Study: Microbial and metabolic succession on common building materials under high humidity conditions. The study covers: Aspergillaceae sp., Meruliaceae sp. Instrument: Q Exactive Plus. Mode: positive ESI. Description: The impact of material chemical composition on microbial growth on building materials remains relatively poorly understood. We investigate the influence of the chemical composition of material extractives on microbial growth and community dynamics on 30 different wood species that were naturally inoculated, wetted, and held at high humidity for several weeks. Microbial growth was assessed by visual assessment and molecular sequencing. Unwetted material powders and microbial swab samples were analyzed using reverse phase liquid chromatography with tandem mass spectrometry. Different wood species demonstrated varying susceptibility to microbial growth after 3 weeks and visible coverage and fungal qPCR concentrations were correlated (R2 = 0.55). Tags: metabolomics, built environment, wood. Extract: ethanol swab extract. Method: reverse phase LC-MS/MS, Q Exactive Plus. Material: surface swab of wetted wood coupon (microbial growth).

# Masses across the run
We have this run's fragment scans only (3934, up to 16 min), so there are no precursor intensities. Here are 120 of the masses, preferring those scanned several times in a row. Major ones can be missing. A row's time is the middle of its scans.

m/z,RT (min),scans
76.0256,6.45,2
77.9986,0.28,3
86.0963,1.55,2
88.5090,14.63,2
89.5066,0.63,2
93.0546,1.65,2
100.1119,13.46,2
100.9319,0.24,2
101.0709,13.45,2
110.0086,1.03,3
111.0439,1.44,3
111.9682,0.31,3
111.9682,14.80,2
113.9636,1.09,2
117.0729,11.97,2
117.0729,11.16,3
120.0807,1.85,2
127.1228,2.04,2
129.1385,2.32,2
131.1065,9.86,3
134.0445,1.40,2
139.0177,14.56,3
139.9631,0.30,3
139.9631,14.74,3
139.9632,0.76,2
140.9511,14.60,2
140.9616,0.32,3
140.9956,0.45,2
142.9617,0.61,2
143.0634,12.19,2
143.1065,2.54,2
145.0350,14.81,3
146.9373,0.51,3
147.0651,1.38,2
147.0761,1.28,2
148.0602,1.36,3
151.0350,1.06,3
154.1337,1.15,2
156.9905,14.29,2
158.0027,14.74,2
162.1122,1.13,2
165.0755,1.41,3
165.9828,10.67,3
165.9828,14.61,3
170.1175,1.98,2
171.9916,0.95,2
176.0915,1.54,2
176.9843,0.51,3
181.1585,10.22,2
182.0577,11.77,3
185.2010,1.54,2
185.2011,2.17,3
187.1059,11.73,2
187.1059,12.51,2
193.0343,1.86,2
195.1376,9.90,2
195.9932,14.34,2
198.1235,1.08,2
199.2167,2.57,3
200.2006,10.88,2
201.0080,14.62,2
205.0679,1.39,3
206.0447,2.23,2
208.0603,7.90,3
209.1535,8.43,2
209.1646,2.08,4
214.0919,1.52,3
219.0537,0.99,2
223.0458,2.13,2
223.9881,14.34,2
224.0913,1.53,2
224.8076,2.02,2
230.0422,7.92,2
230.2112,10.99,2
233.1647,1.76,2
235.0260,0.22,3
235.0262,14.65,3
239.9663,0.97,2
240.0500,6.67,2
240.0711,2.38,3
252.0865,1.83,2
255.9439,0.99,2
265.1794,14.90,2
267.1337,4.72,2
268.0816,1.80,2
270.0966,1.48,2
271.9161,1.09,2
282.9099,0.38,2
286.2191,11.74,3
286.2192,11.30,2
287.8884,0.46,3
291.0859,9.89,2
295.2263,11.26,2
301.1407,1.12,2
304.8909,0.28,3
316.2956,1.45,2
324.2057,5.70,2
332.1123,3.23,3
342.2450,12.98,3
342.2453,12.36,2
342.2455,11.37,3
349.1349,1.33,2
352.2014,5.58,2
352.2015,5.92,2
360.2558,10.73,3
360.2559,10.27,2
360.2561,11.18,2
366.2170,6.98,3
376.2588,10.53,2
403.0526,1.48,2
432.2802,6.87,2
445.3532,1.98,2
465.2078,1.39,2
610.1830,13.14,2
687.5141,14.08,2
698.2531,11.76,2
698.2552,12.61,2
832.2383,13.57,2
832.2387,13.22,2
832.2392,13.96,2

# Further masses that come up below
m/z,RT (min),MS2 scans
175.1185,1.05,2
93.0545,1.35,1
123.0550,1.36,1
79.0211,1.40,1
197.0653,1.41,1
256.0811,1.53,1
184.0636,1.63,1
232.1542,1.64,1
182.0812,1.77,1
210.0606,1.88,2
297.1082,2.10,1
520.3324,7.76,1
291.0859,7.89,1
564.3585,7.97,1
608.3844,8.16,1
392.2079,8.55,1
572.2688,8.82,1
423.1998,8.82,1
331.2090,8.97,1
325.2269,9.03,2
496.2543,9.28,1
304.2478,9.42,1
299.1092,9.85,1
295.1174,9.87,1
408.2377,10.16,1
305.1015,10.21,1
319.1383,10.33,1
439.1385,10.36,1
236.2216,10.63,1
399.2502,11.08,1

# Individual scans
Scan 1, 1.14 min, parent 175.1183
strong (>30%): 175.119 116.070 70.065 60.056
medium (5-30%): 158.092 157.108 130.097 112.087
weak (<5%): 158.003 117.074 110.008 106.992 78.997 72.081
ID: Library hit: Arginine; C6H14N4O2; [M+H]+; N=C(N)NCCCC(N)C(=O)O. Compound class: Carboxylic acids and derivatives.
Peak formulas, by exact mass: 70.065 C4H8N+ loss of C2H7N3O2 | 72.081 C4H10N+ loss of C2H5N3O2 | 112.087 C5H10N3+ loss of CH5NO2 | 116.070 C5H10NO2+ loss of CH5N3 | 130.097 C5H12N3O+ loss of CH3NO | 157.108 C6H13N4O+ loss of H2O | 158.092 C6H12N3O2+ loss of NH3 | 175.119 precursor

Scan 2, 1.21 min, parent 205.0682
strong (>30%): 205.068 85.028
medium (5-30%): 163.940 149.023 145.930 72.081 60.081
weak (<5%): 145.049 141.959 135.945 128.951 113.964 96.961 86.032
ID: [M+Na]+ of C6H14O6; probably Mannitol, OCC(O)C(O)C(O)C(O)CO or a near isomer.

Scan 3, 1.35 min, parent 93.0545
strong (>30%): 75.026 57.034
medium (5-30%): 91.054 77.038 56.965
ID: [M+H]+ of C3H8O3; best candidate, uncertain: Glycerol, OCC(O)CO. Likely class: Organooxygen compounds. This scan alone may not settle the call.
Peak formulas, by exact mass: 57.034 C3H5O+ loss of 2 H2O
Chance of each structure for C3H8O3 [M+H]+: 0.63 Glycerol, OCC(O)CO | 0.07 propane-1,1,2-triol, CC(O)C(O)O | 0.03 propane-1,2,2-triol, CC(O)(O)CO | 0.27 not listed

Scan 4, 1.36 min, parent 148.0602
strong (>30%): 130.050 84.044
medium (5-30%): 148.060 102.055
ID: glutamic acid, C5H9NO4, [M+H]+, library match (level 2). SMILES NC(CCC(=O)O)C(=O)O. (Carboxylic acids and derivatives).
Peak formulas, by exact mass: 84.044 C4H6NO+ loss of CH2O2 + H2O | 102.055 C4H8NO2+ loss of CH2O2 | 130.050 C5H8NO3+ loss of H2O | 148.060 precursor

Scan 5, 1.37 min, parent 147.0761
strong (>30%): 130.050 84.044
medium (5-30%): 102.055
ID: C5H10N2O3, seen as [M+H]+. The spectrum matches Glutamine, N=C(O)CCC(N)C(=O)O (MSI level 2). (Organic acids and derivatives > Carboxylic acids and derivatives).
Peak formulas, by exact mass: 84.044 C4H6NO+ loss of CH5NO2 | 102.055 C4H8NO2+ loss of CH3NO | 130.050 C5H8NO3+ loss of NH3

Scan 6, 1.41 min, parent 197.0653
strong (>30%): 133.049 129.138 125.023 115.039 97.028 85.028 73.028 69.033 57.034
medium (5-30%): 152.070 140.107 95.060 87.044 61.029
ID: [M+H]+ of C6H12O7; probably Gluconic acid, O=C(O)C(O)C(O)C(O)C(O)CO or a near isomer. Likely class: Organooxygen compounds.
Peak formulas, by exact mass: 57.034 C3H5O+ loss of C3H8O6 | 61.029 C2H5O2+ loss of C4H8O5 | 69.033 C4H5O+ | 73.028 C3H5O2+ loss of C3H8O5 | 85.028 C4H5O2+ | 87.044 C4H7O2+ loss of C2H6O5 | 97.028 C5H5O2+ | 115.039 C5H7O3+ | 125.023 C6H5O3+ | 133.049 C5H9O4+ loss of CH2O2 + H2O

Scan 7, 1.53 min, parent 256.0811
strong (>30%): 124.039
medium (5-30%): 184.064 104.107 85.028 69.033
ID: [M]+ of C11H14NO6, probably ribosylnicotinic acid, O=C([O-])c1ccc[n+](C2OC(CO)C(O)C2O)c1. Likely class: Organooxygen compounds.
Peak formulas, by exact mass: 69.033 C4H5O+ loss of C7H9NO5 | 85.028 C4H5O2+ loss of C7H9NO4 | 124.039 C6H6NO2+ loss of C5H8O4
Chance of each structure for C11H13NO6 [M]+: 0.80 ribosylnicotinic acid, O=C([O-])c1ccc[n+](C2OC(CO)C(O)C2O)c1 | 0.20 not listed

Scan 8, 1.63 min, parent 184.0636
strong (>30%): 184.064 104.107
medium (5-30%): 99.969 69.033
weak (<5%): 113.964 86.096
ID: [M+H]+ of C5H13NO4S; best candidate, uncertain: choline sulfate, C[N+](C)(C)CCOS(=O)(=O)[O-].
Peak formulas, by exact mass: 69.033 C4H5O+ | 86.096 C5H12N+ loss of H2O4S | 104.107 C5H14NO+ loss of SO3 | 184.064 precursor
Chance of each structure for C5H13NO4S [M+H]+: 0.69 choline sulfate, C[N+](C)(C)CCOS(=O)(=O)[O-] | 0.31 not listed

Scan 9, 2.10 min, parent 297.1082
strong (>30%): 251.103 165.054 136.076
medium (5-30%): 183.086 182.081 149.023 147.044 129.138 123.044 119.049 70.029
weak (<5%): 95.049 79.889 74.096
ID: [M+H]+ of C13H16N2O6; best candidate, uncertain: NC(CC(=O)NC(Cc1ccc(O)cc1)C(=O)O)C(=O)O.
Peak formulas, by exact mass: 70.029 C3H4NO+ | 74.096 C4H12N+ | 95.049 C6H7O+ | 119.049 C8H7O+ loss of C5H10N2O5 | 123.044 C7H7O2+ loss of C6H10N2O4 | 136.076 C8H10NO+ loss of C5H7NO5 | 147.044 C9H7O2+ loss of C4H10N2O4 | 149.023 C8H5O3+ loss of C5H12N2O3 | 165.054 C9H9O3+ loss of C4H8N2O3 | 182.081 C9H12NO3+ loss of C4H5NO3 | 251.103 C12H15N2O4+ loss of CH2O2
Chance of each structure for C13H16N2O6 [M+H]+: 0.59 NC(CC(=O)NC(Cc1ccc(O)cc1)C(=O)O)C(=O)O | 0.09 Aspartyltyrosine, NC(CC(=O)O)C(=O)NC(Cc1ccc(O)cc1)C(=O)O | 0.32 not listed

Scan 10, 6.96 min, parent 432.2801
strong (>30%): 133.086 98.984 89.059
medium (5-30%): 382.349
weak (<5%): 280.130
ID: [M+NH4]+ of C18H38O10, probably Nonaethylene glycol, OCCOCCOCCOCCOCCOCCOCCOCCOCCO. Likely class: Organooxygen compounds.
Peak formulas, by exact mass: 89.059 C4H9O2+ | 133.086 C6H13O3+
Chance of each structure for C18H38O10 [M+NH4]+: 0.88 Nonaethylene glycol, OCCOCCOCCOCCOCCOCCOCCOCCOCCO | 0.12 not listed

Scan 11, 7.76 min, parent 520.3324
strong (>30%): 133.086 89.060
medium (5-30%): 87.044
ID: Level 3: C22H46O12 | [M+NH4]+ | undecaethylene glycol or isomer | OCCOCCOCCOCCOCCOCCOCCOCCOCCOCCOCCO. (Organooxygen compounds).
Peak formulas, by exact mass: 87.044 C4H7O2+ | 89.060 C4H9O2+ | 133.086 C6H13O3+

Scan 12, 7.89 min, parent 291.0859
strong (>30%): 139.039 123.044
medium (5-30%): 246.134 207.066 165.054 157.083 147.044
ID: Level 2: epicatechin | C15H14O6 | [M+H]+ | c1(O)ccc(C2Oc3cc(O)cc(O)c3CC2O)cc1O Ambiguous: 3`,4,4`,5,7-Pentahydroxyflavan (Oc1cc(O)c2c(c1)OC(c1ccc(O)c(O)c1)CC2O) fits too. Class: Flavonoids.
Peak formulas, by exact mass: 123.044 C7H7O2+ loss of C8H8O4 | 139.039 C7H7O3+ loss of C8H8O3 | 147.044 C9H7O2+ loss of C6H8O4 | 165.054 C9H9O3+ loss of C6H6O3 | 207.066 C11H11O4+ loss of C4H4O2

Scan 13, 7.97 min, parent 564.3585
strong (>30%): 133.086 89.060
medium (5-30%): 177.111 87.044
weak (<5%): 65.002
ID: Best structure, with high confidence: dodecaethylene glycol, OCCOCCOCCOCCOCCOCCOCCOCCOCCOCCOCCOCCO (C24H50O13, [M+NH4]+). Likely class: Organooxygen compounds.
Peak formulas, by exact mass: 65.002 C4HO+ | 87.044 C4H7O2+ | 89.060 C4H9O2+ | 133.086 C6H13O3+
Chance of each structure for C24H50O13 [M+NH4]+: 0.96 dodecaethylene glycol, OCCOCCOCCOCCOCCOCCOCCOCCOCCOCCOCCOCCO | 0.04 not listed

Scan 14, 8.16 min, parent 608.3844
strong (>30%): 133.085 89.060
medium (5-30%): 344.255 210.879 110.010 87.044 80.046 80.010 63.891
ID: Best structure, with high confidence: HO-PEG13-OH, OCCOCCOCCOCCOCCOCCOCCOCCOCCOCCOCCOCCOCCO (C26H54O14, [M+NH4]+). Likely class: Organooxygen compounds.
Peak formulas, by exact mass: 87.044 C4H7O2+ | 89.060 C4H9O2+ | 133.085 C6H13O3+
Chance of each structure for C26H54O14 [M+NH4]+: 0.94 HO-PEG13-OH, OCCOCCOCCOCCOCCOCCOCCOCCOCCOCCOCCOCCOCCO | 0.06 not listed

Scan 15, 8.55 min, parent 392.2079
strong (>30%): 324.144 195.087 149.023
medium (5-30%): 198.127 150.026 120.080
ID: Tentatively Roquefortine D, C=CC(C)(C)C12CC3C(=O)NC(Cc4cnc[nH]4)C(=O)N3C1Nc1ccccc12 or a related isomer (C22H25N5O2, [M+H]+).

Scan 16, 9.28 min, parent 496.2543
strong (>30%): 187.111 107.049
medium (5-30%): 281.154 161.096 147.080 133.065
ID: Tentatively OCC1OC(OC(CCc2ccc(O)cc2)CC(O)CCc2ccc(O)cc2)C(O)C(O)C1O or a related isomer (C25H34O9, [M+NH4]+).
Peak formulas, by exact mass: 107.049 C7H7O+ | 133.065 C9H9O+ | 147.080 C10H11O+ | 161.096 C11H13O+ | 187.111 C13H15O+

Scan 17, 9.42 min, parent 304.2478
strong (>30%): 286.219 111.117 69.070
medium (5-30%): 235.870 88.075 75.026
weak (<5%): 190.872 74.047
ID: Tentatively 2,2,4-Trimethyl-1,3-pentadienol diisobutyrate, CC(C)C(=O)OCC(C)(C)C(OC(=O)C(C)C)C(C)C or a related isomer (C16H30O4, [M+NH4]+).
Peak formulas, by exact mass: 69.070 C5H9+ | 111.117 C8H15+ loss of C8H19NO4
Chance of each structure for C16H30O4 [M+NH4]+: 0.26 2,2,4-Trimethyl-1,3-pentadienol diisobutyrate, CC(C)C(=O)OCC(C)(C)C(OC(=O)C(C)C)C(C)C | 0.74 not listed

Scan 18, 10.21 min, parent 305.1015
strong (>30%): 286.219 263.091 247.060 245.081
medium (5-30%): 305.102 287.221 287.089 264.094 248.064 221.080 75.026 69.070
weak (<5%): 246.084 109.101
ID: [M+H]+ of C16H16O6; best candidate, uncertain: COc1cc(OC)c2c(O)c3c(cc2c1)OC(C)(O)CC3=O.
Peak formulas, by exact mass: 69.070 C5H9+ | 109.101 C8H13+ loss of C8H4O6 | 221.080 C12H13O4+ loss of C4H4O2 | 245.081 C14H13O4+ loss of C2H4O2 | 247.060 C13H11O5+ loss of C3H6O | 263.091 C14H15O5+ loss of C2H2O | 305.102 precursor
Chance of each structure for C16H16O6 [M+H]+: 0.53 COc1cc(OC)c2c(O)c3c(cc2c1)OC(C)(O)CC3=O | 0.47 not listed

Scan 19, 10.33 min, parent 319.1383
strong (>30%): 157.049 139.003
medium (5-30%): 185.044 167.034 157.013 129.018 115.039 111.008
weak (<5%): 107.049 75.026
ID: Level 2: Acetyltriethyl citrate | C14H22O8 | [M+H]+ | CCOC(=O)CC(CC(=O)OCC)(OC(C)=O)C(=O)OCC. Belongs to Organic acids and derivatives / Carboxylic acids and derivatives.
Peak formulas, by exact mass: 115.039 C5H7O3+ | 129.018 C5H5O4+ loss of C9H18O4 | 157.013 C6H5O5+ loss of C8H18O3 | 157.049 C7H9O4+ loss of C7H14O4 | 167.034 C8H7O4+ | 185.044 C8H9O5+ loss of C6H14O3

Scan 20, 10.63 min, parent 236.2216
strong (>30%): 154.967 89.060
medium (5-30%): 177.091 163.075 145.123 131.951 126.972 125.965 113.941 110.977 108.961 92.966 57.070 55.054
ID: [M+NH4]+ of C12H26O3; best candidate, uncertain: 1-[2-(2-butoxyethoxy)ethoxy]butane, CCCCOCCOCCOCCCC. Much of the strong signal is not assigned to this ion.

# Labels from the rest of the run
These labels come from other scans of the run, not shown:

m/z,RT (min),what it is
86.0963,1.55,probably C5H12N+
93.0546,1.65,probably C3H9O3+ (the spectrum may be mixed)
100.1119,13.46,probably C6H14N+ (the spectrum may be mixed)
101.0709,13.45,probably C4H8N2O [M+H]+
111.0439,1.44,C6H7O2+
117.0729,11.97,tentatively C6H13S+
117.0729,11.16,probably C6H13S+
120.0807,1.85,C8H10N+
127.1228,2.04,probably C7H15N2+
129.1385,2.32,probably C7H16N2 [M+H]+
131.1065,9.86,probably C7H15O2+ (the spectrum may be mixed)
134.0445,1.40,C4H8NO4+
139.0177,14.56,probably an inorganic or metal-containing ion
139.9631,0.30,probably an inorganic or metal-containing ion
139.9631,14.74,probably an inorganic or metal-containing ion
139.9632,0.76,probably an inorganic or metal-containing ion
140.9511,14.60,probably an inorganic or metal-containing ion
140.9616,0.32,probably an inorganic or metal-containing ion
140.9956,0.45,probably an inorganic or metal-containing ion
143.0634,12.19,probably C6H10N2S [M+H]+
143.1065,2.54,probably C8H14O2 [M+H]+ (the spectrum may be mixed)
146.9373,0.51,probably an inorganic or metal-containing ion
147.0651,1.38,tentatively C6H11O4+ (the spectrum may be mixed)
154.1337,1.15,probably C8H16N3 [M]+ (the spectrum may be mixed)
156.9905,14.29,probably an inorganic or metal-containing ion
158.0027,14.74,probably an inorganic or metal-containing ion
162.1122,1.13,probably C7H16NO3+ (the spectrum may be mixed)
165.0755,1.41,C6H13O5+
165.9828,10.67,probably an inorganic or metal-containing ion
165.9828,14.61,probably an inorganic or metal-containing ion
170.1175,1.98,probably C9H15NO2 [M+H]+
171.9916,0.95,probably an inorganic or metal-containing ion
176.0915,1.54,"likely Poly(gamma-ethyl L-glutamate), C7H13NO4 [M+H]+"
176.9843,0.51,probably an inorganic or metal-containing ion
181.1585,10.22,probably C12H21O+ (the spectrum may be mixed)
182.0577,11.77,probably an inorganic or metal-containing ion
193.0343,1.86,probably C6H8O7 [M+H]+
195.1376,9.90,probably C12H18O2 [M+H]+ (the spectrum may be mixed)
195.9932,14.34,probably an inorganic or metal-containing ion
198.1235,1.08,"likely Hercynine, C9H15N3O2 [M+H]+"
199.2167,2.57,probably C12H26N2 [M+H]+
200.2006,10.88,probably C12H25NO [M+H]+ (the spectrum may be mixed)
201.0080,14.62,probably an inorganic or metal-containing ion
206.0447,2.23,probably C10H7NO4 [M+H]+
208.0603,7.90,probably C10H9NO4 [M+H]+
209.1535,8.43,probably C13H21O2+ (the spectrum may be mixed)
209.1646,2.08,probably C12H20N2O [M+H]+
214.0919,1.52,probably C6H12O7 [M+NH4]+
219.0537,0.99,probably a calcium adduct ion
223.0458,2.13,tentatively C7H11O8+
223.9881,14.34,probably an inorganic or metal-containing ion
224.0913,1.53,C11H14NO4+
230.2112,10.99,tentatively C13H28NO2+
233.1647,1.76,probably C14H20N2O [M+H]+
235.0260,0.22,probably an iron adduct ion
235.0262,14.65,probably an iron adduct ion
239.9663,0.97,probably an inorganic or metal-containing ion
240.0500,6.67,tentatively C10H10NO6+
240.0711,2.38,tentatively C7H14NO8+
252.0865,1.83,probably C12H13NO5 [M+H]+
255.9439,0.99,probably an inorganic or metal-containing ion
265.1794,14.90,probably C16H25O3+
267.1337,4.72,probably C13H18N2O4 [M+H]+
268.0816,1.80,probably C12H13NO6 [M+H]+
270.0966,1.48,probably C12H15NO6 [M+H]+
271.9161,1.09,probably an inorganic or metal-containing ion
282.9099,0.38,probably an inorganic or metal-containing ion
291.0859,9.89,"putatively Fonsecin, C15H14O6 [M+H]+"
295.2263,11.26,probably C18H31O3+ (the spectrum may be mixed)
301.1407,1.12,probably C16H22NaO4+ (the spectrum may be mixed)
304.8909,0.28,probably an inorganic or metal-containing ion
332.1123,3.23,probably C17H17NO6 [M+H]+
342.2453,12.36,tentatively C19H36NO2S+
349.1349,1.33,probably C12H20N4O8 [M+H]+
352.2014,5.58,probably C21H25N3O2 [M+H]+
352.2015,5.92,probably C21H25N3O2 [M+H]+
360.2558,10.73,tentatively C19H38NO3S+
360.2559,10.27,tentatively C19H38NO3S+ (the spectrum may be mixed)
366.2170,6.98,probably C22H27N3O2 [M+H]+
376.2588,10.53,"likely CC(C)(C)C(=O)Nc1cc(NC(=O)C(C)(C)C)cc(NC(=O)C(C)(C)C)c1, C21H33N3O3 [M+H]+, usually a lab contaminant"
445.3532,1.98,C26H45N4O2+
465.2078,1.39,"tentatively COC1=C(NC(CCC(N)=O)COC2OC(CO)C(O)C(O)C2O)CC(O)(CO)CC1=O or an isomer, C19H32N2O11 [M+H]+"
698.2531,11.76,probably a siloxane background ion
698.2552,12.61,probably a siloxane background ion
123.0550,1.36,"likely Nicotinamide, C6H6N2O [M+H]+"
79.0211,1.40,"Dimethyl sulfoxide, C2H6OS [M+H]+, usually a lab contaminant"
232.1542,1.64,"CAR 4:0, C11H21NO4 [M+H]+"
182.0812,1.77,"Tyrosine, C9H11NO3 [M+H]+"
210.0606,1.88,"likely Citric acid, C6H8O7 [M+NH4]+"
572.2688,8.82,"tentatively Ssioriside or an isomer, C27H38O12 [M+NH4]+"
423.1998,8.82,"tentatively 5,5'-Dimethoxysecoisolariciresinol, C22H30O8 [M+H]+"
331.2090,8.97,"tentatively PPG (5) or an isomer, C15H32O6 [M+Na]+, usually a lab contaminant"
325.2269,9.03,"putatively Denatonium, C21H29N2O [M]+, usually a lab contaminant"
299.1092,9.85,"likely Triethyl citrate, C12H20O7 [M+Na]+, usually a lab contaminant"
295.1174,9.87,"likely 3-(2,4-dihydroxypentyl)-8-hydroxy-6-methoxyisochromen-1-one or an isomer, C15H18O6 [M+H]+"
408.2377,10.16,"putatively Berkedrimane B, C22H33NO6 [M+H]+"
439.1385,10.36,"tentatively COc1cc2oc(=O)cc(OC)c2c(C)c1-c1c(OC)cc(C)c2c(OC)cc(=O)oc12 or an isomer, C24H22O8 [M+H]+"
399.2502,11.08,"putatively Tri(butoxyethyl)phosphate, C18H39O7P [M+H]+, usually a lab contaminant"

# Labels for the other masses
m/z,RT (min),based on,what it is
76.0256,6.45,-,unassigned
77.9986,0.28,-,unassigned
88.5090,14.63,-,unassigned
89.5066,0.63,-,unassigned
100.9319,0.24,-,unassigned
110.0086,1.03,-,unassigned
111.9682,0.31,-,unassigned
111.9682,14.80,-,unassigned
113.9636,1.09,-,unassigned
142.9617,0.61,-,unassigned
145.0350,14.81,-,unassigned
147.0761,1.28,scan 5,"putatively Glutamine, C5H10N2O3 [M+H]+"
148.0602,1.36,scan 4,"putatively glutamic acid, C5H9NO4 [M+H]+"
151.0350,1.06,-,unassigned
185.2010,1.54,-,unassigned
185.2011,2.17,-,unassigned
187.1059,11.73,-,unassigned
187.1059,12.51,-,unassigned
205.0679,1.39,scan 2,"likely Mannitol or an isomer, C6H14O6 [M+Na]+"
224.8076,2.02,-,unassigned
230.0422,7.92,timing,probably [M+Na]+ of the molecule that gives 208.0603 (C10H9NO4)
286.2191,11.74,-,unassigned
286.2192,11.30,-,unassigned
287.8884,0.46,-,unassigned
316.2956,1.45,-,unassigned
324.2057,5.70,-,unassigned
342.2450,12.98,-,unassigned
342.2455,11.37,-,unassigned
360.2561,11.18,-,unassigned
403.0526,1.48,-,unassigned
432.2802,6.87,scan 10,"likely Nonaethylene glycol, C18H38O10 [M+NH4]+, usually a lab contaminant"
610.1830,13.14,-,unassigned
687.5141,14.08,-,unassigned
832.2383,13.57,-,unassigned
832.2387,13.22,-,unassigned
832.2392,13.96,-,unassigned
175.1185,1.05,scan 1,"putatively Arginine, C6H14N4O2 [M+H]+"
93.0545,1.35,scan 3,"tentatively Glycerol, C3H8O3 [M+H]+"
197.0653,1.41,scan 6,"likely Gluconic acid or an isomer, C6H12O7 [M+H]+"
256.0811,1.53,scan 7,"likely ribosylnicotinic acid, C11H14NO6 [M]+"
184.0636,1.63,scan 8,"tentatively choline sulfate, C5H13NO4S [M+H]+"
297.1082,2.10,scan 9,"tentatively NC(CC(=O)NC(Cc1ccc(O)cc1)C(=O)O)C(=O)O, C13H16N2O6 [M+H]+"
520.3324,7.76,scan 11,"tentatively undecaethylene glycol or an isomer, C22H46O12 [M+NH4]+, usually a lab contaminant"
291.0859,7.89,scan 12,"putatively epicatechin or an isomer, C15H14O6 [M+H]+"
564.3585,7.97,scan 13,"dodecaethylene glycol, C24H50O13 [M+NH4]+, usually a lab contaminant"
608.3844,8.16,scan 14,"HO-PEG13-OH, C26H54O14 [M+NH4]+, usually a lab contaminant"
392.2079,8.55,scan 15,"tentatively Roquefortine D or an isomer, C22H25N5O2 [M+H]+"
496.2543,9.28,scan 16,"tentatively OCC1OC(OC(CCc2ccc(O)cc2)CC(O)CCc2ccc(O)cc2)C(O)C(O)C1O or an isomer, C25H34O9 [M+NH4]+"
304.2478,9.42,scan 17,"tentatively 2,2,4-Trimethyl-1,3-pentadienol diisobutyrate or an isomer, C16H30O4 [M+NH4]+, usually a lab contaminant"
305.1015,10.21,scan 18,"tentatively COc1cc(OC)c2c(O)c3c(cc2c1)OC(C)(O)CC3=O, C16H16O6 [M+H]+"
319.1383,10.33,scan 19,"putatively Acetyltriethyl citrate, C14H22O8 [M+H]+, usually a lab contaminant"
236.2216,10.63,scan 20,"tentatively 1-[2-(2-butoxyethoxy)ethoxy]butane, C12H26O3 [M+NH4]+ (the spectrum may be mixed), usually a lab contaminant"

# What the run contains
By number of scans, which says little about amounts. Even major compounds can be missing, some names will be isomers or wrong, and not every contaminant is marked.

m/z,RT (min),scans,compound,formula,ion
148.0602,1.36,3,putatively glutamic acid,C5H9NO4,[M+H]+
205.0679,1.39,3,likely Mannitol or an isomer,C6H14O6,[M+Na]+
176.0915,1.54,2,likely Poly(gamma-ethyl L-glutamate),C7H13NO4,[M+H]+
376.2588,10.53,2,"likely CC(C)(C)C(=O)Nc1cc(NC(=O)C(C)(C)C)cc(NC(=O)C(C)(C)C)c1, usually a lab contaminant",C21H33N3O3,[M+H]+
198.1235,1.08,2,likely Hercynine,C9H15N3O2,[M+H]+
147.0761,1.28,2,putatively Glutamine,C5H10N2O3,[M+H]+
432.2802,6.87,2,"likely Nonaethylene glycol, usually a lab contaminant",C18H38O10,[M+NH4]+
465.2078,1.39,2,tentatively COC1=C(NC(CCC(N)=O)COC2OC(CO)C(O)C(O)C2O)CC(O)(CO)CC1=O or an isomer,C19H32N2O11,[M+H]+
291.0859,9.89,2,putatively Fonsecin,C15H14O6,[M+H]+
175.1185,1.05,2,putatively Arginine,C6H14N4O2,[M+H]+
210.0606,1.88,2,likely Citric acid,C6H8O7,[M+NH4]+
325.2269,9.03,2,"putatively Denatonium, usually a lab contaminant",C21H29N2O,[M]+
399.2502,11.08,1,"putatively Tri(butoxyethyl)phosphate, usually a lab contaminant",C18H39O7P,[M+H]+
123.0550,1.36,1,likely Nicotinamide,C6H6N2O,[M+H]+
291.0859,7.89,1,putatively epicatechin or an isomer,C15H14O6,[M+H]+
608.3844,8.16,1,"HO-PEG13-OH, usually a lab contaminant",C26H54O14,[M+NH4]+
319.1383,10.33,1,"putatively Acetyltriethyl citrate, usually a lab contaminant",C14H22O8,[M+H]+
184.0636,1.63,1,tentatively choline sulfate,C5H13NO4S,[M+H]+
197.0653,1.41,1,likely Gluconic acid or an isomer,C6H12O7,[M+H]+
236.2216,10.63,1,"tentatively 1-[2-(2-butoxyethoxy)ethoxy]butane (the spectrum may be mixed), usually a lab contaminant",C12H26O3,[M+NH4]+
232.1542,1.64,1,CAR 4:0,C11H21NO4,[M+H]+
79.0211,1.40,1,"Dimethyl sulfoxide, usually a lab contaminant",C2H6OS,[M+H]+
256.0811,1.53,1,likely ribosylnicotinic acid,C11H14NO6,[M]+
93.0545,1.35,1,tentatively Glycerol,C3H8O3,[M+H]+
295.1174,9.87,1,"likely 3-(2,4-dihydroxypentyl)-8-hydroxy-6-methoxyisochromen-1-one or an isomer",C15H18O6,[M+H]+
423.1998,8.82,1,"tentatively 5,5'-Dimethoxysecoisolariciresinol",C22H30O8,[M+H]+
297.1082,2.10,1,tentatively NC(CC(=O)NC(Cc1ccc(O)cc1)C(=O)O)C(=O)O,C13H16N2O6,[M+H]+
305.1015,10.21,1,tentatively COc1cc(OC)c2c(O)c3c(cc2c1)OC(C)(O)CC3=O,C16H16O6,[M+H]+
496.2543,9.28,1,tentatively OCC1OC(OC(CCc2ccc(O)cc2)CC(O)CCc2ccc(O)cc2)C(O)C(O)C1O or an isomer,C25H34O9,[M+NH4]+
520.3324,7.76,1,"tentatively undecaethylene glycol or an isomer, usually a lab contaminant",C22H46O12,[M+NH4]+
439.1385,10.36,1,tentatively COc1cc2oc(=O)cc(OC)c2c(C)c1-c1c(OC)cc(C)c2c(OC)cc(=O)oc12 or an isomer,C24H22O8,[M+H]+
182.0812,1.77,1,Tyrosine,C9H11NO3,[M+H]+
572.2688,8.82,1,tentatively Ssioriside or an isomer,C27H38O12,[M+NH4]+
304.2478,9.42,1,"tentatively 2,2,4-Trimethyl-1,3-pentadienol diisobutyrate or an isomer, usually a lab contaminant",C16H30O4,[M+NH4]+
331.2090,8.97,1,"tentatively PPG (5) or an isomer, usually a lab contaminant",C15H32O6,[M+Na]+
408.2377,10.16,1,putatively Berkedrimane B,C22H33NO6,[M+H]+
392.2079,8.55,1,tentatively Roquefortine D or an isomer,C22H25N5O2,[M+H]+
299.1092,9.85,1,"likely Triethyl citrate, usually a lab contaminant",C12H20O7,[M+Na]+
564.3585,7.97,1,"dodecaethylene glycol, usually a lab contaminant",C24H50O13,[M+NH4]+